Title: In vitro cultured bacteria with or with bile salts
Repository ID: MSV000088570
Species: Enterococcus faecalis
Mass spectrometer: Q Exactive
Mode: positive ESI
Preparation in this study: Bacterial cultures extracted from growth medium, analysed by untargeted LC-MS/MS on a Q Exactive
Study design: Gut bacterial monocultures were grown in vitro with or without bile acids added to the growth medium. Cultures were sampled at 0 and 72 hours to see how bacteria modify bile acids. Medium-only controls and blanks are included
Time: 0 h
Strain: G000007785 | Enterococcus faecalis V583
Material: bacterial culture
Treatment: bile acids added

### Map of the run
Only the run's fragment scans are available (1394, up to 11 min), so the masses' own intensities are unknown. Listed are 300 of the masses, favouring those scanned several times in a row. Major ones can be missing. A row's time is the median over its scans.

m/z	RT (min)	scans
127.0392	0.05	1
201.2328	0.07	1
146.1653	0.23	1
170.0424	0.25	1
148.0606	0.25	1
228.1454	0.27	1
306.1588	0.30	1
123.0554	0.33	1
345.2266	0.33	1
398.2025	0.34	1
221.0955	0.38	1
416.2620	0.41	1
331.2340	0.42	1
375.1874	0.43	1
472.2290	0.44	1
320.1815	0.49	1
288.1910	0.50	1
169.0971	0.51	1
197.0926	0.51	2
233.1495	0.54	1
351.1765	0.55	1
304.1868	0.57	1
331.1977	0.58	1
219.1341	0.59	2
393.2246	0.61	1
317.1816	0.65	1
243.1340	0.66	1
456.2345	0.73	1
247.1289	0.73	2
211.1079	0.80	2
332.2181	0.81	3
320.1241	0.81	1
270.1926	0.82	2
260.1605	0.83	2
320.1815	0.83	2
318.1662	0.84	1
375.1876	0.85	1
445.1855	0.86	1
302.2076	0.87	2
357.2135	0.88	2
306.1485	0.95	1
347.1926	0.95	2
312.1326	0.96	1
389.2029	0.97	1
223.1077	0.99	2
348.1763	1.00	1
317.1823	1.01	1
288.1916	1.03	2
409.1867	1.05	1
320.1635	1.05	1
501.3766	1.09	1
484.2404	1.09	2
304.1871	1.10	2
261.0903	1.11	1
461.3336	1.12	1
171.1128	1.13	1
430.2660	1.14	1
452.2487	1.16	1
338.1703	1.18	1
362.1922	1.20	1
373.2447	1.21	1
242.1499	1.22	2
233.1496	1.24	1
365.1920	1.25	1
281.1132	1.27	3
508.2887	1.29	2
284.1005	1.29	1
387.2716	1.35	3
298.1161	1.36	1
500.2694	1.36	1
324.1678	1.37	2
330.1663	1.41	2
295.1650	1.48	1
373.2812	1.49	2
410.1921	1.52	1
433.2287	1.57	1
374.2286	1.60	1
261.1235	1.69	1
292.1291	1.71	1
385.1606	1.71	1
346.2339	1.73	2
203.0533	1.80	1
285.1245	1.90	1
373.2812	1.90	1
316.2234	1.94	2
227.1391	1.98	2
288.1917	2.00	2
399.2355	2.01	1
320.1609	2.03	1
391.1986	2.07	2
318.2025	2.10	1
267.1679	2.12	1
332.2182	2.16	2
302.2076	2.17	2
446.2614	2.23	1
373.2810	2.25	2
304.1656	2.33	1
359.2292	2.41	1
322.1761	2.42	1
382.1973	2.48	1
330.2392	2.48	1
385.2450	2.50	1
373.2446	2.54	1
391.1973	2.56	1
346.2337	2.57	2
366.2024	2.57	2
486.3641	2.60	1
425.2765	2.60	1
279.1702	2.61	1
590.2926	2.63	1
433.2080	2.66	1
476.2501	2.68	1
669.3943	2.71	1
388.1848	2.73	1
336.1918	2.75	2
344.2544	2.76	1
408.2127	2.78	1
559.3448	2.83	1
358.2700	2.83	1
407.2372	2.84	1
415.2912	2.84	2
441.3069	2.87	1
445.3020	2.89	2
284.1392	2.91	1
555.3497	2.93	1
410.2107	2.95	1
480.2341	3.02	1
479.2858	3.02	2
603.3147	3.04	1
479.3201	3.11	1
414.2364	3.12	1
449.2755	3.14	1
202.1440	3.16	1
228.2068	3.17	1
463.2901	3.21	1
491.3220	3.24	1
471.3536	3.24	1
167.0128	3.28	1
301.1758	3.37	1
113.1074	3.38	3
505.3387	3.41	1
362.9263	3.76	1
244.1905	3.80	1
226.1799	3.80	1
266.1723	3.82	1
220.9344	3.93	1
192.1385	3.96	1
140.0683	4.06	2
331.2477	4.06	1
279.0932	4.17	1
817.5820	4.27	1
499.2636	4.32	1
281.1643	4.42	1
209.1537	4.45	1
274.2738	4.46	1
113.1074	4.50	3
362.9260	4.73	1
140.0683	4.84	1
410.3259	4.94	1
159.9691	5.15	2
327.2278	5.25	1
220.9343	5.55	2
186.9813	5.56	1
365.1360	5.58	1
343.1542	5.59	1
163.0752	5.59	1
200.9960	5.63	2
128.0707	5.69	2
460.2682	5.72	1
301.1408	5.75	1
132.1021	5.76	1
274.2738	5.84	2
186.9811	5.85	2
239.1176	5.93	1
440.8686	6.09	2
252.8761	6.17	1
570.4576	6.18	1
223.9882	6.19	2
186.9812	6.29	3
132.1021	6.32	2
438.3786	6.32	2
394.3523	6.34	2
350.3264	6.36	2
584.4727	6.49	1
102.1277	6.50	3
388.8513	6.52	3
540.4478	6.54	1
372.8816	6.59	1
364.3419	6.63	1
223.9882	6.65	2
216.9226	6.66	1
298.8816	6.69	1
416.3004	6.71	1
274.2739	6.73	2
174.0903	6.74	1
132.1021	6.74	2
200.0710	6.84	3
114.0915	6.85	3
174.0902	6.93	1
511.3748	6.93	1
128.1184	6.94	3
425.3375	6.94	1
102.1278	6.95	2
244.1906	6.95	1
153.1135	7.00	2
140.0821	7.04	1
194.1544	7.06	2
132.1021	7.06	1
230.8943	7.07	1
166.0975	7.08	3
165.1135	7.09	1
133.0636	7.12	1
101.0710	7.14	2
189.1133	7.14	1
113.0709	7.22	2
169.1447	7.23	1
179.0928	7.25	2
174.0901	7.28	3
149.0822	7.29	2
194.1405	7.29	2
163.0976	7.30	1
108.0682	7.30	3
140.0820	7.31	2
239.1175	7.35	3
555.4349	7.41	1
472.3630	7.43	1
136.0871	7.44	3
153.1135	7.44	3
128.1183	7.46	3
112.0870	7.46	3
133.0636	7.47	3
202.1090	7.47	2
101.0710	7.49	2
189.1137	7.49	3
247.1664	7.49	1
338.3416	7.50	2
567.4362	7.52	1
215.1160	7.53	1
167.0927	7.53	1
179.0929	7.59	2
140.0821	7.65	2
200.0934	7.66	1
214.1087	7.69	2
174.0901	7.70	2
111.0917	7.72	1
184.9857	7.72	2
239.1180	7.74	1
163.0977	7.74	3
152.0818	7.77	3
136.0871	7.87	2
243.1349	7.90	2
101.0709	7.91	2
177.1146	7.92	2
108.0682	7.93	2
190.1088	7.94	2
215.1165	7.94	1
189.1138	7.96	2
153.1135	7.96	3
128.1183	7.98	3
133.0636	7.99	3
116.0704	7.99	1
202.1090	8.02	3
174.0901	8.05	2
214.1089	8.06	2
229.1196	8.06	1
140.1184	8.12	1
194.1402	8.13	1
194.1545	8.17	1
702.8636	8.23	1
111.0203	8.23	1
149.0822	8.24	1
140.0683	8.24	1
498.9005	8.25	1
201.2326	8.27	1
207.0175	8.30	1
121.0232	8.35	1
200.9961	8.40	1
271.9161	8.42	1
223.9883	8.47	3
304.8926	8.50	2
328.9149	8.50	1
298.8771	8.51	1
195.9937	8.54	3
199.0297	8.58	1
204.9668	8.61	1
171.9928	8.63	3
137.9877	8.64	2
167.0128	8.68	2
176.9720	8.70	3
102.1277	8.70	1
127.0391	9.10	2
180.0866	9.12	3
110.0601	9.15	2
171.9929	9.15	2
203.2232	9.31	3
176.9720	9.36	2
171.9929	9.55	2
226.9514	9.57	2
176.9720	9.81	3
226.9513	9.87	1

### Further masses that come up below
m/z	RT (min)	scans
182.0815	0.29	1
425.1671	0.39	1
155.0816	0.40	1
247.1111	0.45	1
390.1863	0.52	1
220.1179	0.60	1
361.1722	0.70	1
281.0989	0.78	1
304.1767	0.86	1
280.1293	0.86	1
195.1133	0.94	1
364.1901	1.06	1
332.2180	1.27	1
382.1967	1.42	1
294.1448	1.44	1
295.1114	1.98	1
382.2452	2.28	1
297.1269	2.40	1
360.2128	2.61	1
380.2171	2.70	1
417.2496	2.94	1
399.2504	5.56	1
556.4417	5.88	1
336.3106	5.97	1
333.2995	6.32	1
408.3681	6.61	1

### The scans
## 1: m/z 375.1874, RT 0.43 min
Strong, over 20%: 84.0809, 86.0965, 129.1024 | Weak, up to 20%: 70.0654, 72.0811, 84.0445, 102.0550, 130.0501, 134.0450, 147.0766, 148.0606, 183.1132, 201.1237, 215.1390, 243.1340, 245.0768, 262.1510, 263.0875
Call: Tentatively Ile-Glu-Asn, CCC(C)C(N)C(=O)NC(CCC(=O)O)C(=O)NC(CC(N)=O)C(=O)O or a related isomer (C15H26N4O7, [M+H]+).
Annotated peaks: 263.0875 C9H15N2O7+ (C6H12N2 lost) | 245.0768 C9H13N2O6+ (C6H14N2O lost) | 243.1340 C11H19N2O4+ (C4H8N2O3 lost) | 215.1390 C10H19N2O3+ (C5H8N2O4 lost) | 201.1237 C9H17N2O3+ (C6H10N2O4 lost) | 183.1132 C9H15N2O2+ (C6H12N2O5 lost) | 148.0606 C5H10NO4+ | 147.0766 C5H11N2O3+ | 134.0450 C4H8NO4+ | 130.0501 C5H8NO3+ | 129.1024 C6H13N2O+ | 102.0550 C4H8NO2+ | 86.0965 C5H12N+ | 84.0809 C5H10N+ | 84.0445 C4H6NO+ | 72.0811 C4H10N+ | 70.0654 C4H8N+

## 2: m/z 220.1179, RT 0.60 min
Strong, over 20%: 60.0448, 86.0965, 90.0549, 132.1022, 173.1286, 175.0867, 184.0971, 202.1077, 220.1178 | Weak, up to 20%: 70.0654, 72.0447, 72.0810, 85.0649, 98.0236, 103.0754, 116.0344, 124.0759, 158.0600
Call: Likely pantothenic acid, CC(C)(CO)C(O)C(=O)NCCC(=O)O (C9H17NO5, [M+H]+).
Possible structures for C9H17NO5 [M+H]+ (probability): pantothenic acid, CC(C)(CO)C(O)C(=O)NCCC(=O)O 0.82 | something else 0.18
Annotated peaks: 220.1178 C9H18NO5+ (precursor) | 202.1077 C9H16NO4+ (H2O lost) | 184.0971 C9H14NO3+ (2 H2O lost) | 132.1022 C6H14NO2+ (C3H4O3 lost) | 124.0759 C7H10NO+ | 116.0344 C4H6NO3+ (piece *C(=O)NCCC(=O)O) | 103.0754 C5H11O2+ (piece *C(O)C(C)(C)CO) | 98.0236 C4H4NO2+ | 90.0549 C3H8NO2+ (C6H10O3 lost) | 86.0965 C5H12N+ (C4H6O5 lost) | 85.0649 C5H9O+ (C4H9NO4 lost) | 72.0810 C4H10N+ (C5H8O5 lost) | 72.0447 C3H6NO+ (C6H12O4 lost) | 70.0654 C4H8N+ (C5H10O5 lost) | 60.0448 C2H6NO+ (C7H12O4 lost)

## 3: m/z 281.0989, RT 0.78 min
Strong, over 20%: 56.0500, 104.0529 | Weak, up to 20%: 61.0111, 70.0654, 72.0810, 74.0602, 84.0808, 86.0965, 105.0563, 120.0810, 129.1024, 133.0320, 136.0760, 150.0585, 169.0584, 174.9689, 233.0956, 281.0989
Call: Likely H-met-met-oh, CSCCC(N)C(=O)NC(CCSC)C(=O)O or a close isomer (C10H20N2O3S2, [M+H]+). Likely class: Carboxylic acids and derivatives.
Annotated peaks: 281.0989 C10H21N2O3S2+ (precursor) | 233.0956 C9H17N2O3S+ (CH4S lost) | 150.0585 C5H12NO2S+ (C5H9NOS lost) | 136.0760 C8H10NO+ | 133.0320 C5H9O2S+ (C5H12N2OS lost) | 129.1024 C6H13N2O+ (C4H8O2S2 lost) | 120.0810 C8H10N+ | 104.0529 C4H10NS+ (C6H11NO3S lost) | 86.0965 C5H12N+ (C5H9NO3S2 lost) | 84.0808 C5H10N+ (C5H11NO3S2 lost) | 74.0602 C3H8NO+ | 72.0810 C4H10N+ | 70.0654 C4H8N+ | 61.0111 C2H5S+ | 56.0500 C3H6N+

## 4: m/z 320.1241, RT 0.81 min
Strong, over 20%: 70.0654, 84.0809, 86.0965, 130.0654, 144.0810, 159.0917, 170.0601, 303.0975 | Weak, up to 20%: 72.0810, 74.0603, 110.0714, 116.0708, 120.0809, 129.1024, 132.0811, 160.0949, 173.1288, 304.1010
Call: Likely Tryptophyl-Aspartate, NC(Cc1c[nH]c2ccccc12)C(=O)NC(CC(=O)O)C(=O)O or a close isomer (C15H17N3O5, [M+H]+). Likely class: Carboxylic acids and derivatives.
Annotated peaks: 303.0975 C15H15N2O5+ (NH3 lost) | 170.0601 C11H8NO+ (C4H10N2O4 lost) | 159.0917 C10H11N2+ (C5H7NO5 lost) | 144.0810 C10H10N+ (C5H8N2O5 lost) | 132.0811 C9H10N+ (C6H8N2O5 lost) | 130.0654 C9H8N+ (C6H10N2O5 lost) | 129.1024 C6H13N2O+ (C9H5NO4 lost) | 120.0809 C8H10N+ | 116.0708 C5H10NO2+ | 110.0714 C5H8N3+ | 86.0965 C5H12N+ | 84.0809 C5H10N+ | 74.0603 C3H8NO+ | 72.0810 C4H10N+ | 70.0654 C4H8N+

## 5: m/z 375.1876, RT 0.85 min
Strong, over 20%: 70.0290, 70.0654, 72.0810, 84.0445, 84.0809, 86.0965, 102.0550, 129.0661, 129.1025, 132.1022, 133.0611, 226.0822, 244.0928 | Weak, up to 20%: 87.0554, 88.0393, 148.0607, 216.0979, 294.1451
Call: Tentatively Leu-Asp-Gln, CC(C)CC(N)C(=O)NC(CC(=O)O)C(=O)NC(CCC(N)=O)C(=O)O or a related isomer (C15H26N4O7, [M+H]+).
Annotated peaks: 294.1451 C14H20N3O4+ | 244.0928 C9H14N3O5+ (C6H13NO2 lost) | 226.0822 C9H12N3O4+ (C6H15NO3 lost) | 216.0979 C8H14N3O4+ (C7H13NO3 lost) | 148.0607 C5H10NO4+ | 133.0611 C4H9N2O3+ | 132.1022 C6H14NO2+ | 129.1025 C6H13N2O+ | 129.0661 C5H9N2O2+ | 102.0550 C4H8NO2+ | 88.0393 C3H6NO2+ | 87.0554 C3H7N2O+ | 86.0965 C5H12N+ | 84.0809 C5H10N+ | 84.0445 C4H6NO+ | 72.0810 C4H10N+ | 70.0654 C4H8N+ | 70.0290 C3H4NO+

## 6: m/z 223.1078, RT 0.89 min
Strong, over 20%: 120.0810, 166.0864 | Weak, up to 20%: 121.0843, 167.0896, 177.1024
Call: Putatively Glycyl-L-phenylalanine (C11H14N2O3, [M+H]+): c1cccc(CC(NC(=O)CN)C(=O)O)c1. Class: Organic acids and derivatives / Carboxylic acids and derivatives.
Annotated peaks: 177.1024 C10H13N2O+ (CH2O2 lost) | 166.0864 C9H12NO2+ (piece *NC(Cc1ccccc1)C(=O)O) | 120.0810 C8H10N+ phenylalanine immonium

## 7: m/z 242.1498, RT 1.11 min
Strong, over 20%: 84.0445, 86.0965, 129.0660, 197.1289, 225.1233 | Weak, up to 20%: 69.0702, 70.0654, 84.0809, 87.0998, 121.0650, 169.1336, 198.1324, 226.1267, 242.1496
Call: Tentatively CC(C)CC1NC(=O)C(CCC(N)=O)NC1=O or a related isomer (C11H19N3O3, [M+H]+). Likely class: Carboxylic acids and derivatives.
Annotated peaks: 242.1496 C11H20N3O3+ (precursor) | 225.1233 C11H17N2O3+ (NH3 lost) | 197.1289 C10H17N2O2+ (CH3NO lost) | 169.1336 C9H17N2O+ (C2H3NO2 lost) | 129.0660 C5H9N2O2+ (C6H11NO lost) | 121.0650 C8H9O+ (C3H11N3O2 lost) | 86.0965 C5H12N+ (C6H8N2O3 lost) | 84.0809 C5H10N+ (C6H10N2O3 lost) | 84.0445 C4H6NO+ (C7H14N2O2 lost) | 69.0702 C5H9+ (C6H11N3O3 lost)

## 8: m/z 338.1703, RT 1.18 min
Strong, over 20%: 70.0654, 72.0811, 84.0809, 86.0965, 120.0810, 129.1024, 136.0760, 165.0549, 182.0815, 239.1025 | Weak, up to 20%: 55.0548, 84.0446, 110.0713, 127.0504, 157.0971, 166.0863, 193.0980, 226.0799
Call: Tentatively Val-Gly-Tyr, CC(C)C(N)C(=O)NCC(=O)NC(Cc1ccc(O)cc1)C(=O)O or a related isomer (C16H23N3O5, [M+H]+).
Possible structures for C16H23N3O5 [M+H]+ (probability): Val-Gly-Tyr, CC(C)C(N)C(=O)NCC(=O)NC(Cc1ccc(O)cc1)C(=O)O 0.34 | Gly-Val-Tyr, CC(C)C(NC(=O)CN)C(=O)NC(Cc1ccc(O)cc1)C(=O)O 0.08 | something else 0.58
Annotated peaks: 239.1025 C11H15N2O4+ (C5H9NO lost) | 193.0980 C10H13N2O2+ (C6H11NO3 lost) | 182.0815 C9H12NO3+ (C7H12N2O2 lost) | 166.0863 C9H12NO2+ (C7H12N2O3 lost) | 165.0549 C9H9O3+ (C7H15N3O2 lost) | 157.0971 C7H13N2O2+ (C9H11NO3 lost) | 136.0760 C8H10NO+ | 129.1024 C6H13N2O+ | 127.0504 C5H7N2O2+ | 120.0810 C8H10N+ | 110.0713 C5H8N3+ | 86.0965 C5H12N+ | 84.0809 C5H10N+ | 84.0446 C4H6NO+ | 72.0811 C4H10N+ | 70.0654 C4H8N+ | 55.0548 C4H7+

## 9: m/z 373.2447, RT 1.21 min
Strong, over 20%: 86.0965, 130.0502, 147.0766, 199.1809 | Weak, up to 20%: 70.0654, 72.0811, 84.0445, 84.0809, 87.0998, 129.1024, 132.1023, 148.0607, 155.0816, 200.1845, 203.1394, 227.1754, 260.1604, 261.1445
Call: Tentatively Ile-Ile-Gln, CCC(C)C(N)C(=O)NC(C(=O)NC(CCC(N)=O)C(=O)O)C(C)CC or a related isomer (C17H32N4O5, [M+H]+). Likely class: Polypeptides.
Possible structures for C17H32N4O5 [M+H]+ (probability): Ile-Ile-Gln, CCC(C)C(N)C(=O)NC(C(=O)NC(CCC(N)=O)C(=O)O)C(C)CC 0.12 | Ile-Leu-Gln, CCC(C)C(N)C(=O)NC(CC(C)C)C(=O)NC(CCC(N)=O)C(=O)O 0.04 | Leu-Leu-Gln, CC(C)CC(N)C(=O)NC(CC(C)C)C(=O)NC(CCC(N)=O)C(=O)O 0.03 | something else 0.81
Annotated peaks: 261.1445 C11H21N2O5+ (C6H12N2 lost) | 260.1604 C11H22N3O4+ (C6H11NO lost) | 227.1754 C12H23N2O2+ (C5H10N2O3 lost) | 203.1394 C9H19N2O3+ (C8H14N2O2 lost) | 199.1809 C11H23N2O+ (C6H10N2O4 lost) | 148.0607 C5H10NO4+ | 147.0766 C5H11N2O3+ | 130.0502 C5H8NO3+ | 129.1024 C6H13N2O+ | 86.0965 C5H12N+ | 84.0809 C5H10N+ | 84.0445 C4H6NO+ | 72.0811 C4H10N+ | 70.0654 C4H8N+

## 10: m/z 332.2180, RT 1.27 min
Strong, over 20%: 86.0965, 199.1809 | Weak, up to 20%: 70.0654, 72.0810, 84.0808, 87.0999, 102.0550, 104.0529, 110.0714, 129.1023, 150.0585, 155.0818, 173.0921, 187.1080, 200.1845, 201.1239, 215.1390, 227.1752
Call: Tentatively Leu-Ser-Ile, CCC(C)C(NC(=O)C(CO)NC(=O)C(N)CC(C)C)C(=O)O or a related isomer (C15H29N3O5, [M+H]+).
Annotated peaks: 227.1752 C12H23N2O2+ (C3H7NO3 lost) | 199.1809 C11H23N2O+ (C4H7NO4 lost) | 187.1080 C8H15N2O3+ (C7H15NO2 lost) | 155.0818 C7H11N2O2+ (C8H19NO3 lost) | 129.1023 C6H13N2O+ | 102.0550 C4H8NO2+ | 86.0965 C5H12N+ | 84.0808 C5H10N+ | 72.0810 C4H10N+ | 70.0654 C4H8N+

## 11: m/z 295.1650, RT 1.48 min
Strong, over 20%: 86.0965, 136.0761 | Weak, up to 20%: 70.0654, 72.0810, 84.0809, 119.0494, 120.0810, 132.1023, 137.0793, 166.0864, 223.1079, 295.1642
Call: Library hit: H-Tyr-Leu-OH; C15H22N2O4; [M+H]+; CC(C)CC(NC(=O)C(N)Cc1ccc(O)cc1)C(=O)O. Isomers are not excluded. Class: Carboxylic acids and derivatives.
Annotated peaks: 295.1642 C15H23N2O4+ (precursor) | 166.0864 C9H12NO2+ (C6H11NO2 lost) | 136.0761 C8H10NO+ (C7H13NO3 lost) | 132.1023 C6H14NO2+ (C9H9NO2 lost) | 120.0810 C8H10N+ (C7H13NO4 lost) | 119.0494 C8H7O+ (C7H16N2O3 lost) | 86.0965 C5H12N+ | 84.0809 C5H10N+ | 72.0810 C4H10N+ | 70.0654 C4H8N+

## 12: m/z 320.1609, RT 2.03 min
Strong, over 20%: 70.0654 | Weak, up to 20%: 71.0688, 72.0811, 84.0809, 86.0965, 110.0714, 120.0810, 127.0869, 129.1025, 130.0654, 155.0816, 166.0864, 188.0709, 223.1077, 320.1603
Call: Tentatively Pro-Gly-Phe, O=C(CNC(=O)C1CCCN1)NC(Cc1ccccc1)C(=O)O or a related isomer (C16H21N3O4, [M+H]+).
Annotated peaks: 320.1603 C16H22N3O4+ (precursor) | 188.0709 C11H10NO2+ (C5H12N2O2 lost) | 155.0816 C7H11N2O2+ (C9H11NO2 lost) | 129.1025 C6H13N2O+ (C10H9NO3 lost) | 127.0869 C6H11N2O+ (C10H11NO3 lost) | 120.0810 C8H10N+ | 86.0965 C5H12N+ | 84.0809 C5H10N+ | 72.0811 C4H10N+ | 70.0654 C4H8N+

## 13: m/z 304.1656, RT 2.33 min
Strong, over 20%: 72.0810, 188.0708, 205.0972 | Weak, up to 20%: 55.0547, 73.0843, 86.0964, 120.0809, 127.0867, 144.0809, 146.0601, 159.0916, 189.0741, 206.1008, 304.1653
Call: Neutral formula C16H21N3O3 ([M+H]+); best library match Val-trp, SMILES CC(C)C(N)C(=O)NC(Cc1c[nH]c2ccccc12)C(=O)O. Class: Organic acids and derivatives / Carboxylic acids and derivatives.
Annotated peaks: 304.1653 C16H22N3O3+ (precursor) | 205.0972 C11H13N2O2+ (piece *NC(Cc1c[nH]c2ccccc12)C(=O)O) | 188.0708 C11H10NO2+ (piece *C(Cc1c[nH]c2ccccc12)C(=O)O) | 159.0916 C10H11N2+ tryptophan immonium | 146.0601 C9H8NO+ (C7H14N2O2 lost) | 144.0809 C10H10N+ (C6H12N2O3 lost) | 127.0867 C6H11N2O+ (C10H11NO2 lost) | 120.0809 C8H10N+ (C8H12N2O3 lost) | 86.0964 C5H12N+ | 72.0810 C4H10N+ valine immonium | 55.0547 C4H7+

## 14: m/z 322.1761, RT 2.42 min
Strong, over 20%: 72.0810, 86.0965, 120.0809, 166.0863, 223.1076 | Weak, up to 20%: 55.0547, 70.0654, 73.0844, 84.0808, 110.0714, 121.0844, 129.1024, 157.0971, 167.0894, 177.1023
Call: Tentatively Val-Gly-Phe, CC(C)C(N)C(=O)NCC(=O)NC(Cc1ccccc1)C(=O)O or a related isomer (C16H23N3O4, [M+H]+). Likely class: Polypeptides.
Annotated peaks: 223.1076 C11H15N2O3+ (C5H9NO lost) | 177.1023 C10H13N2O+ (C6H11NO3 lost) | 166.0863 C9H12NO2+ (C7H12N2O2 lost) | 157.0971 C7H13N2O2+ (C9H11NO2 lost) | 129.1024 C6H13N2O+ (C10H11NO3 lost) | 120.0809 C8H10N+ | 110.0714 C5H8N3+ | 86.0965 C5H12N+ | 84.0808 C5H10N+ | 72.0810 C4H10N+ | 70.0654 C4H8N+ | 55.0547 C4H7+

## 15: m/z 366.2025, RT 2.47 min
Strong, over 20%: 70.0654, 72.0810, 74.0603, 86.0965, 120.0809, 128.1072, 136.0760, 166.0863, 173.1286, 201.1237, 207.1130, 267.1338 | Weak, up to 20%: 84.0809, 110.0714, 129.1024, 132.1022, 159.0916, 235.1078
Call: Tentatively Ser-Ile-Phe, CCC(C)C(NC(=O)C(N)CO)C(=O)NC(Cc1ccccc1)C(=O)O or a related isomer (C18H27N3O5, [M+H]+). Likely class: Polypeptides.
Annotated peaks: 267.1338 C13H19N2O4+ (C5H9NO lost) | 235.1078 C12H15N2O3+ (C6H13NO2 lost) | 207.1130 C11H15N2O2+ (C7H13NO3 lost) | 201.1237 C9H17N2O3+ (C9H11NO2 lost) | 173.1286 C8H17N2O2+ (C10H11NO3 lost) | 166.0863 C9H12NO2+ | 159.0916 C10H11N2+ | 136.0760 C8H10NO+ | 132.1022 C6H14NO2+ | 129.1024 C6H13N2O+ | 128.1072 C7H14NO+ | 120.0809 C8H10N+ | 110.0714 C5H8N3+ | 86.0965 C5H12N+ | 84.0809 C5H10N+ | 74.0603 C3H8NO+ | 72.0810 C4H10N+ | 70.0654 C4H8N+

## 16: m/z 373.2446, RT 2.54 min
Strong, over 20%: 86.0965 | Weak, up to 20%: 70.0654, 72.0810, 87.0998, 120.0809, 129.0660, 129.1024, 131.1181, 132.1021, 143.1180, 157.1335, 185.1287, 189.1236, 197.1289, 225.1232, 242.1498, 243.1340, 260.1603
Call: Tentatively Gln-Leu-Ile, CCC(C)C(NC(=O)C(CC(C)C)NC(=O)C(N)CCC(N)=O)C(=O)O or a related isomer (C17H32N4O5, [M+H]+).
Annotated peaks: 260.1603 C11H22N3O4+ (C6H11NO lost) | 242.1498 C11H20N3O3+ (C6H13NO2 lost) | 189.1236 C8H17N2O3+ (C9H16N2O2 lost) | 185.1287 C9H17N2O2+ (C8H16N2O3 lost) | 157.1335 C8H17N2O+ | 143.1180 C7H15N2O+ | 132.1021 C6H14NO2+ | 131.1181 C6H15N2O+ | 129.1024 C6H13N2O+ | 86.0965 C5H12N+ | 72.0810 C4H10N+ | 70.0654 C4H8N+

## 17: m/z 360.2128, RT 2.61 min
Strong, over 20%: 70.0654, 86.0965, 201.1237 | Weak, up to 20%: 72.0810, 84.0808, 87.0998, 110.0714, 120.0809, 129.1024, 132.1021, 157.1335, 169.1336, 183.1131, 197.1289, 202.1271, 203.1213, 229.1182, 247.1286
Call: Tentatively Leu-Asp-Ile, CCC(C)C(NC(=O)C(CC(=O)O)NC(=O)C(N)CC(C)C)C(=O)O or a related isomer (C16H29N3O6, [M+H]+).
Annotated peaks: 247.1286 C10H19N2O5+ (C6H11NO lost) | 229.1182 C10H17N2O4+ (C6H13NO2 lost) | 201.1237 C9H17N2O3+ (C7H13NO3 lost) | 197.1289 C10H17N2O2+ (C6H13NO4 lost) | 183.1131 C9H15N2O2+ (C7H15NO4 lost) | 169.1336 C9H17N2O+ (C7H13NO5 lost) | 157.1335 C8H17N2O+ | 132.1021 C6H14NO2+ | 129.1024 C6H13N2O+ | 120.0809 C8H10N+ | 110.0714 C5H8N3+ | 86.0965 C5H12N+ | 84.0808 C5H10N+ | 72.0810 C4H10N+ | 70.0654 C4H8N+

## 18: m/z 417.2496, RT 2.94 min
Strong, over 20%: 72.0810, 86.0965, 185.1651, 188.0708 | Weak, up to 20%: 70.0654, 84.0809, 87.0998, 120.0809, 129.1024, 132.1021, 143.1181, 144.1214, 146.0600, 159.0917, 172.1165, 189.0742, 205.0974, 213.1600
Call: Tentatively CCC(C)C(N)C(=O)NC(C(=O)NC(Cc1c[nH]c2ccccc12)C(=O)O)C(C)C or a related isomer (C22H32N4O4, [M+H]+). Likely class: Polypeptides.
Possible structures for C22H32N4O4 [M+H]+ (probability): CCC(C)C(N)C(=O)NC(C(=O)NC(Cc1c[nH]c2ccccc12)C(=O)O)C(C)C 0.15 | CCC(C)C(NC(=O)C(N)C(C)C)C(=O)NC(Cc1c[nH]c2ccccc12)C(=O)O 0.08 | CC(C)CC(N)C(=O)NC(C(=O)NC(Cc1c[nH]c2ccccc12)C(=O)O)C(C)C 0.08 | something else 0.69
Annotated peaks: 213.1600 C11H21N2O2+ | 205.0974 C11H13N2O2+ | 188.0708 C11H10NO2+ | 185.1651 C10H21N2O+ | 159.0917 C10H11N2+ | 146.0600 C9H8NO+ | 143.1181 C7H15N2O+ | 132.1021 C6H14NO2+ | 129.1024 C6H13N2O+ | 120.0809 C8H10N+ | 86.0965 C5H12N+ | 84.0809 C5H10N+ | 72.0810 C4H10N+ | 70.0654 C4H8N+

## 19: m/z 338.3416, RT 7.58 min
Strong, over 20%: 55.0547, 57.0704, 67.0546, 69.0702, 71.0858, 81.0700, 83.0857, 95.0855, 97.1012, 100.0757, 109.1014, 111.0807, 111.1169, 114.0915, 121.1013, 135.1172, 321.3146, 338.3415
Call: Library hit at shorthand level: FA 22:1 amide | C22H43NO | [M+H]+. (fatty acid amide).
Annotated peaks: 338.3415 C22H44NO+ (precursor) | 321.3146 C22H41O+ (NH3 lost) | 135.1172 C10H15+ | 121.1013 C9H13+ | 114.0915 C6H12NO+ | 111.1169 C8H15+ | 111.0807 C7H11O+ | 109.1014 C8H13+ | 100.0757 C5H10NO+ | 97.1012 C7H13+ | 95.0855 C7H11+ | 83.0857 C6H11+ | 81.0700 C6H9+ | 71.0858 C5H11+ | 69.0702 C5H9+ | 67.0546 C5H7+ | 57.0704 C4H9+ | 55.0547 C4H7+

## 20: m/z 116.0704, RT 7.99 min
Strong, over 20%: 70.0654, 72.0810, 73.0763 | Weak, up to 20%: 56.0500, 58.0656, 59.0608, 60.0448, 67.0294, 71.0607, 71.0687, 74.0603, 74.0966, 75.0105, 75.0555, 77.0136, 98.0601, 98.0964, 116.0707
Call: Likely Proline, O=C(O)C1CCCN1 (C5H9NO2, [M+H]+).
Possible structures for C5H9NO2 [M+H]+ (probability): Proline, O=C(O)C1CCCN1 0.71 | 2-(prop-1-enylamino)acetic acid, CC=CNCC(=O)O 0.05 | something else 0.24
Annotated peaks: 116.0707 C5H10NO2+ (precursor) | 98.0601 C5H8NO+ (H2O lost) | 74.0603 C3H8NO+ (C2H2O lost) | 72.0810 C4H10N+ (CO2 lost) | 70.0654 C4H8N+ pyrrolinium (proline/pyrrolidine immonium) | 60.0448 C2H6NO+ (C3H4O lost) | 58.0656 C3H8N+ (C2H2O2 lost) | 56.0500 C3H6N+ (C2H4O2 lost)

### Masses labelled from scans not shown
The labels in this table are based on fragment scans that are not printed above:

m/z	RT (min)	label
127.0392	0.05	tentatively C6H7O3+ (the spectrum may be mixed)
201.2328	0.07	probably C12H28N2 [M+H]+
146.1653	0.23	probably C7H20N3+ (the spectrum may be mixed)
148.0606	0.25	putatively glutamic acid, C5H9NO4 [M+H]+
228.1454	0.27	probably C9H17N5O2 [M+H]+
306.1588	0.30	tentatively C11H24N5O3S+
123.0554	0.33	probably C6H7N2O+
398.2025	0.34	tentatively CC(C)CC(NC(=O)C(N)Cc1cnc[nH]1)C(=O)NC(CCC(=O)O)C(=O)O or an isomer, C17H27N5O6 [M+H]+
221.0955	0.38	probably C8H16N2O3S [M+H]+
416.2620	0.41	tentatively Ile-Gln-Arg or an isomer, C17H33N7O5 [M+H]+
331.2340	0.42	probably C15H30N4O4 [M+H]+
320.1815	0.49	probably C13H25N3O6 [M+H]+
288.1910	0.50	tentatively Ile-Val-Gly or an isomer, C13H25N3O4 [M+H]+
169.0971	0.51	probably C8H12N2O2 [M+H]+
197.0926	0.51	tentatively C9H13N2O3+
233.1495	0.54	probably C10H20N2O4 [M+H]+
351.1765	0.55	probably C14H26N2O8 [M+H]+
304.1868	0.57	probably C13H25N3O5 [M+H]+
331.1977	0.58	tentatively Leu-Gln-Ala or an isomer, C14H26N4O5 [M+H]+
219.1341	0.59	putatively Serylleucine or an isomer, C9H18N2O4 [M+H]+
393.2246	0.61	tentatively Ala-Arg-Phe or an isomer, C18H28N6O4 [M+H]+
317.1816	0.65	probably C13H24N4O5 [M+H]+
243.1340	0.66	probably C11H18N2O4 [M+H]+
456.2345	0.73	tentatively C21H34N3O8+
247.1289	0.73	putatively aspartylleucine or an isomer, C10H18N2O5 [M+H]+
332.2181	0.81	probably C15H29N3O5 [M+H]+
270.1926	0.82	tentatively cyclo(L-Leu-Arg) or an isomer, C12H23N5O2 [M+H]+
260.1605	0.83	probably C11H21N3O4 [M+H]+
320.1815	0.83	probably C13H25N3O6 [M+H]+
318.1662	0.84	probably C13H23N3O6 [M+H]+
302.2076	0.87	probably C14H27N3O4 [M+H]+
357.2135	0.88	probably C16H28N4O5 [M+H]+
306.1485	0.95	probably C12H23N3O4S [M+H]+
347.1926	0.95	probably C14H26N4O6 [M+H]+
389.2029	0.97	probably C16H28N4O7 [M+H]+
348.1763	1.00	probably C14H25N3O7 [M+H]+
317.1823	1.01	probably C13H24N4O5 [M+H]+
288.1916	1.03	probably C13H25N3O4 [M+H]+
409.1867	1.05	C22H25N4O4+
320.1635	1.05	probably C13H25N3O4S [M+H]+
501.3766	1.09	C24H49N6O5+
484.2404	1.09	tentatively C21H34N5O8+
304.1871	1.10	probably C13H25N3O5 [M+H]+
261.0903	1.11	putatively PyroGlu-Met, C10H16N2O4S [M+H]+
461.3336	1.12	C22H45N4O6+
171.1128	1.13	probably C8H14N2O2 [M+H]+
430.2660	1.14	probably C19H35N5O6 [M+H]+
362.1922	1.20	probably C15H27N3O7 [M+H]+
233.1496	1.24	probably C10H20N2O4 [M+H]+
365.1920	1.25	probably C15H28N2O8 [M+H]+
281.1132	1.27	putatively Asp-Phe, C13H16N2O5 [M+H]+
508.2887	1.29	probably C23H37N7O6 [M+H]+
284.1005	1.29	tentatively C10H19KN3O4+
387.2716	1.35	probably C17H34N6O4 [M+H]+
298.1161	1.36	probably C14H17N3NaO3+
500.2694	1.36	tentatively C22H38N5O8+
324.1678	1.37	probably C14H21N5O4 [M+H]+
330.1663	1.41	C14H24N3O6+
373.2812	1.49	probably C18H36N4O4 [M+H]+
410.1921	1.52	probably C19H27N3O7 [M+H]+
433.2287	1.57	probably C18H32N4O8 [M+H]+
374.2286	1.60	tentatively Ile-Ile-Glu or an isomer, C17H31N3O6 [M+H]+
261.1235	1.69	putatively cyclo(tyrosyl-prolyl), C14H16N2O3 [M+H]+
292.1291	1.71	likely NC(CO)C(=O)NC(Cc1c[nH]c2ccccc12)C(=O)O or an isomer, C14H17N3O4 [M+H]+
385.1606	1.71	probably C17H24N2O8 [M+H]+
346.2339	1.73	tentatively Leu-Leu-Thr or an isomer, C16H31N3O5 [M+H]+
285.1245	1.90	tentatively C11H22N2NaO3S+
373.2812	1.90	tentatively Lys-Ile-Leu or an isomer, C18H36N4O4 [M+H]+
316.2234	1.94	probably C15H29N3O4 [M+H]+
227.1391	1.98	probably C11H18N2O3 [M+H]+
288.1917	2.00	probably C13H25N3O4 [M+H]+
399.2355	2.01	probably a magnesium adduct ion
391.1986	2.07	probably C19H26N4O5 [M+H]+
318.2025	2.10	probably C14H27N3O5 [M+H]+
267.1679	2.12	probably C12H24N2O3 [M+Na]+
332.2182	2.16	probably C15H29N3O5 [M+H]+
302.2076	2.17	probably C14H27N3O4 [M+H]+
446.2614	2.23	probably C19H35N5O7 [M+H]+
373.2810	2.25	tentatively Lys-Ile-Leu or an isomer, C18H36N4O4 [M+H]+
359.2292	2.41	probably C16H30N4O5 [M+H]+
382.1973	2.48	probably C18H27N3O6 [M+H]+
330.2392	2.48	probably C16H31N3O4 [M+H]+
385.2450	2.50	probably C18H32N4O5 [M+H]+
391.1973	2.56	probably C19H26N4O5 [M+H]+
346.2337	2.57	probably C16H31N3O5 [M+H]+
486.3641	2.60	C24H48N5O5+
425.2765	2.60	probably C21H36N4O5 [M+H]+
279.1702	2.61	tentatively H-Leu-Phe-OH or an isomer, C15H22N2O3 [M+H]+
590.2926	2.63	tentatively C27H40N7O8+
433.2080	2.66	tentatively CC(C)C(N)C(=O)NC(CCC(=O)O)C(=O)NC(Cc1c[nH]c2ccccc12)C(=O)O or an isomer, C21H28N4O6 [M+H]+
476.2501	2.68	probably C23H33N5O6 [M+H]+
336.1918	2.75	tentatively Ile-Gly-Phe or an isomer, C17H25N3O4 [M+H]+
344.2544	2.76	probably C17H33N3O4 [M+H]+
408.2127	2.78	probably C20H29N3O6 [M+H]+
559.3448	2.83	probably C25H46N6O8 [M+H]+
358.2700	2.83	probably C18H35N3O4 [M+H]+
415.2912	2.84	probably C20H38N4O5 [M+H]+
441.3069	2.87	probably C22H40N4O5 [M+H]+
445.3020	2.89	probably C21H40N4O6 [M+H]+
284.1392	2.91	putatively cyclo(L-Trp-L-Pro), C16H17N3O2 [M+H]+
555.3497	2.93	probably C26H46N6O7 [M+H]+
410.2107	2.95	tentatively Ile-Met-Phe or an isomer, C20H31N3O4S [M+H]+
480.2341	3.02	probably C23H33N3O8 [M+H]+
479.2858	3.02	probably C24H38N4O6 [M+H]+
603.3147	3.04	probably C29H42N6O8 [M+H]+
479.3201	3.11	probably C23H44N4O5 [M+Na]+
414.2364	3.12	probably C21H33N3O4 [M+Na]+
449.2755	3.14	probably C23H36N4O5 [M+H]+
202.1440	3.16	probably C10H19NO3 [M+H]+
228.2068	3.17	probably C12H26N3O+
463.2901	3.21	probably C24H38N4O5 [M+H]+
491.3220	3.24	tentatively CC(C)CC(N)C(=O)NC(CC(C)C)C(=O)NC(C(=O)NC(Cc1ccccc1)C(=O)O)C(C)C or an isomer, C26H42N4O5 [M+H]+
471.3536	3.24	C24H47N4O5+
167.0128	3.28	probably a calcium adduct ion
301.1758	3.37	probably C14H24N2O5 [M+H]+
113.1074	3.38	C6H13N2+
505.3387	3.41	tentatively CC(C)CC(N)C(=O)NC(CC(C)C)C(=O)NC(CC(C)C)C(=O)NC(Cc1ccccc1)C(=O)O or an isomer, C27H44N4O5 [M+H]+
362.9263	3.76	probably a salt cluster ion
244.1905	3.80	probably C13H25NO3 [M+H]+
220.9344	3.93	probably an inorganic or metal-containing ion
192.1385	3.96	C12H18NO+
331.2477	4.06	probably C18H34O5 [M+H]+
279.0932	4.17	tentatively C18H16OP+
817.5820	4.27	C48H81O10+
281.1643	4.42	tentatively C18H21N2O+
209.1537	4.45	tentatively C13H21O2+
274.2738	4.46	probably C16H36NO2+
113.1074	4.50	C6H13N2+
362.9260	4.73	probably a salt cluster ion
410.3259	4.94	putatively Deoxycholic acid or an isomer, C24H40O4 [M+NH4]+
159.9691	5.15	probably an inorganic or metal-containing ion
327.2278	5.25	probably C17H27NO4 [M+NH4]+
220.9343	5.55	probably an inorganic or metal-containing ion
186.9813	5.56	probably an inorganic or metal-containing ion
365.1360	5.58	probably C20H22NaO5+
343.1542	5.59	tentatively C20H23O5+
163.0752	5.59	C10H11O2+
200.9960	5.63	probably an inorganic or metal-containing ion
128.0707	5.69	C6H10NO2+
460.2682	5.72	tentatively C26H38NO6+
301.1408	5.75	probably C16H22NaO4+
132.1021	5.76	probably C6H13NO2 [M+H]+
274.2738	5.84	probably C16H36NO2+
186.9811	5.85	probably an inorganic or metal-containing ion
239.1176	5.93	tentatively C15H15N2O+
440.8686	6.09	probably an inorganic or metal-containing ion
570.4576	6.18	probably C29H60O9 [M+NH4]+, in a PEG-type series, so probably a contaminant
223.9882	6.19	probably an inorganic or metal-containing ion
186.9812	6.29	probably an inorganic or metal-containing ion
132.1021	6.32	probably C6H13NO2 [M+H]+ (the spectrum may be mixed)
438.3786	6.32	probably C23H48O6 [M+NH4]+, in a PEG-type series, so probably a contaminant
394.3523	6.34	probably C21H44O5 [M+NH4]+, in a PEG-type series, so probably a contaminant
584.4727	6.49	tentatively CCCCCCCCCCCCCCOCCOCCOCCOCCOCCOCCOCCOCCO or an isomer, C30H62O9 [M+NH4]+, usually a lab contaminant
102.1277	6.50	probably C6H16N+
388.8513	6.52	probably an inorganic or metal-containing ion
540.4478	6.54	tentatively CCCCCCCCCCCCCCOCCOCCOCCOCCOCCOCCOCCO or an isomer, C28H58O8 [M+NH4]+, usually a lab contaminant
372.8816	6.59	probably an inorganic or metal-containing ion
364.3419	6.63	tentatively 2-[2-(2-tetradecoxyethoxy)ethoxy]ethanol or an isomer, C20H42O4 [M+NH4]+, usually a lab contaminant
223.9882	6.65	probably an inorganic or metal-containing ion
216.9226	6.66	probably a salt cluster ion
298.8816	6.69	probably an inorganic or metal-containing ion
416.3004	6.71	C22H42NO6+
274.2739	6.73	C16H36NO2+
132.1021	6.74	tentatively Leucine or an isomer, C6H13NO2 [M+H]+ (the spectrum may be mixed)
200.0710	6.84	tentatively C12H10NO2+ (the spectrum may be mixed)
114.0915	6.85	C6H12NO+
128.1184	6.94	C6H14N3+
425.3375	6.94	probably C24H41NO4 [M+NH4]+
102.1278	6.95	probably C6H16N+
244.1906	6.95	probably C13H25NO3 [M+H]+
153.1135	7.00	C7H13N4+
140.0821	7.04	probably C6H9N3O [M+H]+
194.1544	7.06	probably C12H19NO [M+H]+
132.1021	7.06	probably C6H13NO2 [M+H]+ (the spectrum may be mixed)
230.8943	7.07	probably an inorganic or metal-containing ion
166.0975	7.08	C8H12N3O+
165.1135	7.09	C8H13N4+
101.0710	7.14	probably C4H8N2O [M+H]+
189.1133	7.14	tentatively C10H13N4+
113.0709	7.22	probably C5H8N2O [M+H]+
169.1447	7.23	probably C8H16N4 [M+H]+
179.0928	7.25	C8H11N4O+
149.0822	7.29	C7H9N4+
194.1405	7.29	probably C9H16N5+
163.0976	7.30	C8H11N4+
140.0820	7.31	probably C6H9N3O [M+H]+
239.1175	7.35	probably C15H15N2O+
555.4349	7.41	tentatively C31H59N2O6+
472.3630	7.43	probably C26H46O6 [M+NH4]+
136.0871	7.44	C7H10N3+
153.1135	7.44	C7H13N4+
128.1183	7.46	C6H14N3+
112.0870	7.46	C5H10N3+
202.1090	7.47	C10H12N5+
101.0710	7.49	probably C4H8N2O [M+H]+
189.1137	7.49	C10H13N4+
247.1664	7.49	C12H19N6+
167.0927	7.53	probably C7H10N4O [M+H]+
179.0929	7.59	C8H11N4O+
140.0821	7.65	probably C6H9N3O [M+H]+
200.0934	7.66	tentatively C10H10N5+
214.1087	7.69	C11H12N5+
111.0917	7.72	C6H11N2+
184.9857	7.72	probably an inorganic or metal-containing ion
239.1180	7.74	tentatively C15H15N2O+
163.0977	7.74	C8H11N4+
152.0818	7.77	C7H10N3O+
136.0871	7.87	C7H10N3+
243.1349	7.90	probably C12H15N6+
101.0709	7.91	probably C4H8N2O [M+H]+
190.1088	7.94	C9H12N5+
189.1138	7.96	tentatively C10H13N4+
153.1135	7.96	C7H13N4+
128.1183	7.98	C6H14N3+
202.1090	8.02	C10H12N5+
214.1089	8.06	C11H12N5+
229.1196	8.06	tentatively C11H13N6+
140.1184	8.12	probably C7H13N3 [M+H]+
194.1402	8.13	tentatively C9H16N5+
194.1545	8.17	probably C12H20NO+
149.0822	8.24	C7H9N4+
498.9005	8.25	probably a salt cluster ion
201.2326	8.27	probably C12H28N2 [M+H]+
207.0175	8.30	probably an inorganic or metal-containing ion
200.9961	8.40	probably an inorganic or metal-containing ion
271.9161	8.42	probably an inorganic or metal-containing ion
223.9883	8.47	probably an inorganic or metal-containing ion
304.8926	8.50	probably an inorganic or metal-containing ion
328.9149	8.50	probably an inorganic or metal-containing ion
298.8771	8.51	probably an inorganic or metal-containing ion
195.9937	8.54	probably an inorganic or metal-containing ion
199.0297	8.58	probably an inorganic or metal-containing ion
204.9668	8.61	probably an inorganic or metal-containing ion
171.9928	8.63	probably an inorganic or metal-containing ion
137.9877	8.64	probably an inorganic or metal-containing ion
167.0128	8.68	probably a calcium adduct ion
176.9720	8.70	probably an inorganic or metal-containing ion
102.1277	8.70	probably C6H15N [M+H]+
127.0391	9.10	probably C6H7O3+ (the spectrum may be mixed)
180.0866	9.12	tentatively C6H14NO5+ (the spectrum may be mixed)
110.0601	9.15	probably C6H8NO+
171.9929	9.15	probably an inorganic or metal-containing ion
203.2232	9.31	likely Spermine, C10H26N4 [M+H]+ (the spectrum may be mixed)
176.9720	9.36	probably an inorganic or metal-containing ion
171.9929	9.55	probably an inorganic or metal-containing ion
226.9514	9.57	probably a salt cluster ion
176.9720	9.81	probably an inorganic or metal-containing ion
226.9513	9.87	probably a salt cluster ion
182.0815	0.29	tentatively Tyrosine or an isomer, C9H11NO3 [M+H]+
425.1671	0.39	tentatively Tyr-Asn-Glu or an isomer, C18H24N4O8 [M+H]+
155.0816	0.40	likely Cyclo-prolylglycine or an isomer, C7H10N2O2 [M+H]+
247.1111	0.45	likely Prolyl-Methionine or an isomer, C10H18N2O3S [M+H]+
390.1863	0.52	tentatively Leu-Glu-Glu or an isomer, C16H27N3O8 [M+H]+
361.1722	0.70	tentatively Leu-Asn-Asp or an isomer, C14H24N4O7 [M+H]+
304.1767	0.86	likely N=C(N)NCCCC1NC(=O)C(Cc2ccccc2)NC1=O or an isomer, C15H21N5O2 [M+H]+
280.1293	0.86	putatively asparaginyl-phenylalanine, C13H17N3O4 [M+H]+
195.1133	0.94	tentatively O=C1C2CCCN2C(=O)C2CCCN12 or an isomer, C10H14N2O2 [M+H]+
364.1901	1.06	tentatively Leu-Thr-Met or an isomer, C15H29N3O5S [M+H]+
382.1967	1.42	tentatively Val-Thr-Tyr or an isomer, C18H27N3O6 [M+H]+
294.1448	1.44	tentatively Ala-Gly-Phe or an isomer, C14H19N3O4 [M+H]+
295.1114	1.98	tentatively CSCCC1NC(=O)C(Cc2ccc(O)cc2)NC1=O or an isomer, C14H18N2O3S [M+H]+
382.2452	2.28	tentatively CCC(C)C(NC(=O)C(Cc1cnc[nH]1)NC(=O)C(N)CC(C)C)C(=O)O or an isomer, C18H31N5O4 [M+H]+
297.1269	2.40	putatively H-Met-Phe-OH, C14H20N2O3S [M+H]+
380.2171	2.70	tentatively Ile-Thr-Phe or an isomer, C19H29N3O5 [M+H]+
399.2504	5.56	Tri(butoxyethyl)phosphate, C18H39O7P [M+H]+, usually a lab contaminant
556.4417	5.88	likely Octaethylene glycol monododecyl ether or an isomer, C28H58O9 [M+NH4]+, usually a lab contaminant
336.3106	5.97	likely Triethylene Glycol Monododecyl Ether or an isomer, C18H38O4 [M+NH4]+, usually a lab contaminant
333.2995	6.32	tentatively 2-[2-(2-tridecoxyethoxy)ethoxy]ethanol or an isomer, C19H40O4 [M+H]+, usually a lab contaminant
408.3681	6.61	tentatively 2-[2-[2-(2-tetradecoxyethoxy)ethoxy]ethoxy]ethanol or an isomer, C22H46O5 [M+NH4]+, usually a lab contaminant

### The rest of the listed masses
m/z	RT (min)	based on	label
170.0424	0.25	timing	probably [M+Na]+ of the molecule that gives 148.0606 (putatively glutamic acid)
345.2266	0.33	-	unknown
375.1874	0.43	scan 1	tentatively Ile-Glu-Asn or an isomer, C15H26N4O7 [M+H]+
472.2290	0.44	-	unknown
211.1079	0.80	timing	probably [M+H-2H2O]+ of the molecule that gives 247.1289 (putatively aspartylleucine or an isomer)
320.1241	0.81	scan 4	likely Tryptophyl-Aspartate or an isomer, C15H17N3O5 [M+H]+
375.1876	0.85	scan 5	tentatively Leu-Asp-Gln or an isomer, C15H26N4O7 [M+H]+
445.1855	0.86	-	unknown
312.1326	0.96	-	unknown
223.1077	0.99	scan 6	putatively Glycyl-L-phenylalanine, C11H14N2O3 [M+H]+
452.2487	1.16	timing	probably [M+Na]+ of the molecule that gives 430.2660 (C19H35N5O6)
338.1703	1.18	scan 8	tentatively Val-Gly-Tyr or an isomer, C16H23N3O5 [M+H]+
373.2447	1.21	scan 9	tentatively Ile-Ile-Gln or an isomer, C17H32N4O5 [M+H]+
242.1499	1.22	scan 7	tentatively CC(C)CC1NC(=O)C(CCC(N)=O)NC1=O or an isomer, C11H19N3O3 [M+H]+
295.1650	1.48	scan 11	putatively H-Tyr-Leu-OH or an isomer, C15H22N2O4 [M+H]+
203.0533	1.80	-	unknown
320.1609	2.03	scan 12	tentatively Pro-Gly-Phe or an isomer, C16H21N3O4 [M+H]+
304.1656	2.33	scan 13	putatively Val-trp, C16H21N3O3 [M+H]+
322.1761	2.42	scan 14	tentatively Val-Gly-Phe or an isomer, C16H23N3O4 [M+H]+
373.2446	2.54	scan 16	tentatively Gln-Leu-Ile or an isomer, C17H32N4O5 [M+H]+
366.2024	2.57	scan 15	tentatively Ser-Ile-Phe or an isomer, C18H27N3O5 [M+H]+
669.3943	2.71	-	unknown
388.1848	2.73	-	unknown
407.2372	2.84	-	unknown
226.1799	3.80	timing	probably [M+H-H2O]+ of the molecule that gives 244.1905 (C13H25NO3)
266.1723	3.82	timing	probably [M+Na]+ of the molecule that gives 244.1905 (C13H25NO3)
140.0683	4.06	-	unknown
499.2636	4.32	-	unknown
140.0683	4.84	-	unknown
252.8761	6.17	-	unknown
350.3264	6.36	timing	probably [M+NH4]+ of the molecule that gives 333.2995 (tentatively 2-[2-(2-tridecoxyethoxy)ethoxy]ethanol or an isomer), usually a lab contaminant
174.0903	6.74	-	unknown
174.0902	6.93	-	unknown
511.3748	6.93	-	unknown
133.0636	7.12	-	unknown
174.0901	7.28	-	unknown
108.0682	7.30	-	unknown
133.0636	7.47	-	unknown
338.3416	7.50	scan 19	putatively FA 22:1 amide, C22H43NO [M+H]+, usually a lab contaminant
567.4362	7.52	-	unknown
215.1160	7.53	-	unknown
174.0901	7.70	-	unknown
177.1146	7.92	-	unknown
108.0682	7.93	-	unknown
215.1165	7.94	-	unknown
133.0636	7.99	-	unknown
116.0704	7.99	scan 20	likely Proline, C5H9NO2 [M+H]+
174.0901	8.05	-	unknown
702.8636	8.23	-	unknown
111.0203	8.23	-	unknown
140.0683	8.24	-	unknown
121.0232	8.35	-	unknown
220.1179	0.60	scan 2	likely pantothenic acid, C9H17NO5 [M+H]+
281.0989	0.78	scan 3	likely H-met-met-oh or an isomer, C10H20N2O3S2 [M+H]+
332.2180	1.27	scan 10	tentatively Leu-Ser-Ile or an isomer, C15H29N3O5 [M+H]+
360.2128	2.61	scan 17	tentatively Leu-Asp-Ile or an isomer, C16H29N3O6 [M+H]+
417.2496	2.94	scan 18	tentatively CCC(C)C(N)C(=O)NC(C(=O)NC(Cc1c[nH]c2ccccc12)C(=O)O)C(C)C or an isomer, C22H32N4O4 [M+H]+

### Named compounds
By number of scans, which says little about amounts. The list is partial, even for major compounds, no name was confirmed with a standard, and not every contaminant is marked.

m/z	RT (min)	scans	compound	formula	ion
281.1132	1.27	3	putatively Asp-Phe	C13H16N2O5	[M+H]+
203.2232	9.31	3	likely Spermine (the spectrum may be mixed)	C10H26N4	[M+H]+
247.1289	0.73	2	putatively aspartylleucine or an isomer	C10H18N2O5	[M+H]+
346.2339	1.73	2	tentatively Leu-Leu-Thr or an isomer	C16H31N3O5	[M+H]+
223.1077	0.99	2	putatively Glycyl-L-phenylalanine	C11H14N2O3	[M+H]+
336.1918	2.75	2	tentatively Ile-Gly-Phe or an isomer	C17H25N3O4	[M+H]+
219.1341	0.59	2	putatively Serylleucine or an isomer	C9H18N2O4	[M+H]+
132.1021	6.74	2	tentatively Leucine or an isomer (the spectrum may be mixed)	C6H13NO2	[M+H]+
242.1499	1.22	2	tentatively CC(C)CC1NC(=O)C(CCC(N)=O)NC1=O or an isomer	C11H19N3O3	[M+H]+
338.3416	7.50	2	putatively FA 22:1 amide, usually a lab contaminant	C22H43NO	[M+H]+
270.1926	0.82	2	tentatively cyclo(L-Leu-Arg) or an isomer	C12H23N5O2	[M+H]+
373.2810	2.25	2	tentatively Lys-Ile-Leu or an isomer	C18H36N4O4	[M+H]+
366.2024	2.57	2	tentatively Ser-Ile-Phe or an isomer	C18H27N3O5	[M+H]+
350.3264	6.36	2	tentatively 2-[2-(2-tridecoxyethoxy)ethoxy]ethanol or an isomer, usually a lab contaminant	C19H40O4	probably [M+NH4]+
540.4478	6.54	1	tentatively CCCCCCCCCCCCCCOCCOCCOCCOCCOCCOCCOCCO or an isomer, usually a lab contaminant	C28H58O8	[M+NH4]+
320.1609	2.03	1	tentatively Pro-Gly-Phe or an isomer	C16H21N3O4	[M+H]+
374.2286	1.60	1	tentatively Ile-Ile-Glu or an isomer	C17H31N3O6	[M+H]+
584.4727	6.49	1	tentatively CCCCCCCCCCCCCCOCCOCCOCCOCCOCCOCCOCCOCCO or an isomer, usually a lab contaminant	C30H62O9	[M+NH4]+
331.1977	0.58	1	tentatively Leu-Gln-Ala or an isomer	C14H26N4O5	[M+H]+
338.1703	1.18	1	tentatively Val-Gly-Tyr or an isomer	C16H23N3O5	[M+H]+
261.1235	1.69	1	putatively cyclo(tyrosyl-prolyl)	C14H16N2O3	[M+H]+
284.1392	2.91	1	putatively cyclo(L-Trp-L-Pro)	C16H17N3O2	[M+H]+
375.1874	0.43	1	tentatively Ile-Glu-Asn or an isomer	C15H26N4O7	[M+H]+
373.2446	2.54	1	tentatively Gln-Leu-Ile or an isomer	C17H32N4O5	[M+H]+
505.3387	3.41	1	tentatively CC(C)CC(N)C(=O)NC(CC(C)C)C(=O)NC(CC(C)C)C(=O)NC(Cc1ccccc1)C(=O)O or an isomer	C27H44N4O5	[M+H]+
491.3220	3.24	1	tentatively CC(C)CC(N)C(=O)NC(CC(C)C)C(=O)NC(C(=O)NC(Cc1ccccc1)C(=O)O)C(C)C or an isomer	C26H42N4O5	[M+H]+
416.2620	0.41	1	tentatively Ile-Gln-Arg or an isomer	C17H33N7O5	[M+H]+
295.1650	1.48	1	putatively H-Tyr-Leu-OH or an isomer	C15H22N2O4	[M+H]+
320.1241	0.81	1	likely Tryptophyl-Aspartate or an isomer	C15H17N3O5	[M+H]+
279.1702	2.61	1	tentatively H-Leu-Phe-OH or an isomer	C15H22N2O3	[M+H]+
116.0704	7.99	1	likely Proline	C5H9NO2	[M+H]+
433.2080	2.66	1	tentatively CC(C)C(N)C(=O)NC(CCC(=O)O)C(=O)NC(Cc1c[nH]c2ccccc12)C(=O)O or an isomer	C21H28N4O6	[M+H]+
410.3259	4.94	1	putatively Deoxycholic acid or an isomer	C24H40O4	[M+NH4]+
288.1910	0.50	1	tentatively Ile-Val-Gly or an isomer	C13H25N3O4	[M+H]+
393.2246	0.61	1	tentatively Ala-Arg-Phe or an isomer	C18H28N6O4	[M+H]+
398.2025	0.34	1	tentatively CC(C)CC(NC(=O)C(N)Cc1cnc[nH]1)C(=O)NC(CCC(=O)O)C(=O)O or an isomer	C17H27N5O6	[M+H]+
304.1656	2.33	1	putatively Val-trp	C16H21N3O3	[M+H]+
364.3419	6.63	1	tentatively 2-[2-(2-tetradecoxyethoxy)ethoxy]ethanol or an isomer, usually a lab contaminant	C20H42O4	[M+NH4]+
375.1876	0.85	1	tentatively Leu-Asp-Gln or an isomer	C15H26N4O7	[M+H]+
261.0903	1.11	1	putatively PyroGlu-Met	C10H16N2O4S	[M+H]+
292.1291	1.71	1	likely NC(CO)C(=O)NC(Cc1c[nH]c2ccccc12)C(=O)O or an isomer	C14H17N3O4	[M+H]+
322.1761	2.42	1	tentatively Val-Gly-Phe or an isomer	C16H23N3O4	[M+H]+
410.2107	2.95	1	tentatively Ile-Met-Phe or an isomer	C20H31N3O4S	[M+H]+
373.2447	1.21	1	tentatively Ile-Ile-Gln or an isomer	C17H32N4O5	[M+H]+
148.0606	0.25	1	putatively glutamic acid	C5H9NO4	[M+H]+
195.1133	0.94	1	tentatively O=C1C2CCCN2C(=O)C2CCCN12 or an isomer	C10H14N2O2	[M+H]+
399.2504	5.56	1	Tri(butoxyethyl)phosphate, usually a lab contaminant	C18H39O7P	[M+H]+
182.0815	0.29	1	tentatively Tyrosine or an isomer	C9H11NO3	[M+H]+
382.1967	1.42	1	tentatively Val-Thr-Tyr or an isomer	C18H27N3O6	[M+H]+
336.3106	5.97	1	likely Triethylene Glycol Monododecyl Ether or an isomer, usually a lab contaminant	C18H38O4	[M+NH4]+
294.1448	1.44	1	tentatively Ala-Gly-Phe or an isomer	C14H19N3O4	[M+H]+
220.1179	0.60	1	likely pantothenic acid	C9H17NO5	[M+H]+
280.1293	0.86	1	putatively asparaginyl-phenylalanine	C13H17N3O4	[M+H]+
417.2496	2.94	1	tentatively CCC(C)C(N)C(=O)NC(C(=O)NC(Cc1c[nH]c2ccccc12)C(=O)O)C(C)C or an isomer	C22H32N4O4	[M+H]+
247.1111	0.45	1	likely Prolyl-Methionine or an isomer	C10H18N2O3S	[M+H]+
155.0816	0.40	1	likely Cyclo-prolylglycine or an isomer	C7H10N2O2	[M+H]+
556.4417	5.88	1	likely Octaethylene glycol monododecyl ether or an isomer, usually a lab contaminant	C28H58O9	[M+NH4]+
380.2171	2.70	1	tentatively Ile-Thr-Phe or an isomer	C19H29N3O5	[M+H]+
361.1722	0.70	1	tentatively Leu-Asn-Asp or an isomer	C14H24N4O7	[M+H]+
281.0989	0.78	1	likely H-met-met-oh or an isomer	C10H20N2O3S2	[M+H]+
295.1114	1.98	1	tentatively CSCCC1NC(=O)C(Cc2ccc(O)cc2)NC1=O or an isomer	C14H18N2O3S	[M+H]+
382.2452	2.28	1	tentatively CCC(C)C(NC(=O)C(Cc1cnc[nH]1)NC(=O)C(N)CC(C)C)C(=O)O or an isomer	C18H31N5O4	[M+H]+
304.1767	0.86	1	likely N=C(N)NCCCC1NC(=O)C(Cc2ccccc2)NC1=O or an isomer	C15H21N5O2	[M+H]+
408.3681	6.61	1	tentatively 2-[2-[2-(2-tetradecoxyethoxy)ethoxy]ethoxy]ethanol or an isomer, usually a lab contaminant	C22H46O5	[M+NH4]+
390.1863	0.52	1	tentatively Leu-Glu-Glu or an isomer	C16H27N3O8	[M+H]+
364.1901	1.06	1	tentatively Leu-Thr-Met or an isomer	C15H29N3O5S	[M+H]+
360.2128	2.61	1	tentatively Leu-Asp-Ile or an isomer	C16H29N3O6	[M+H]+
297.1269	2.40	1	putatively H-Met-Phe-OH	C14H20N2O3S	[M+H]+
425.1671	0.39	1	tentatively Tyr-Asn-Glu or an isomer	C18H24N4O8	[M+H]+
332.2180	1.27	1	tentatively Leu-Ser-Ile or an isomer	C15H29N3O5	[M+H]+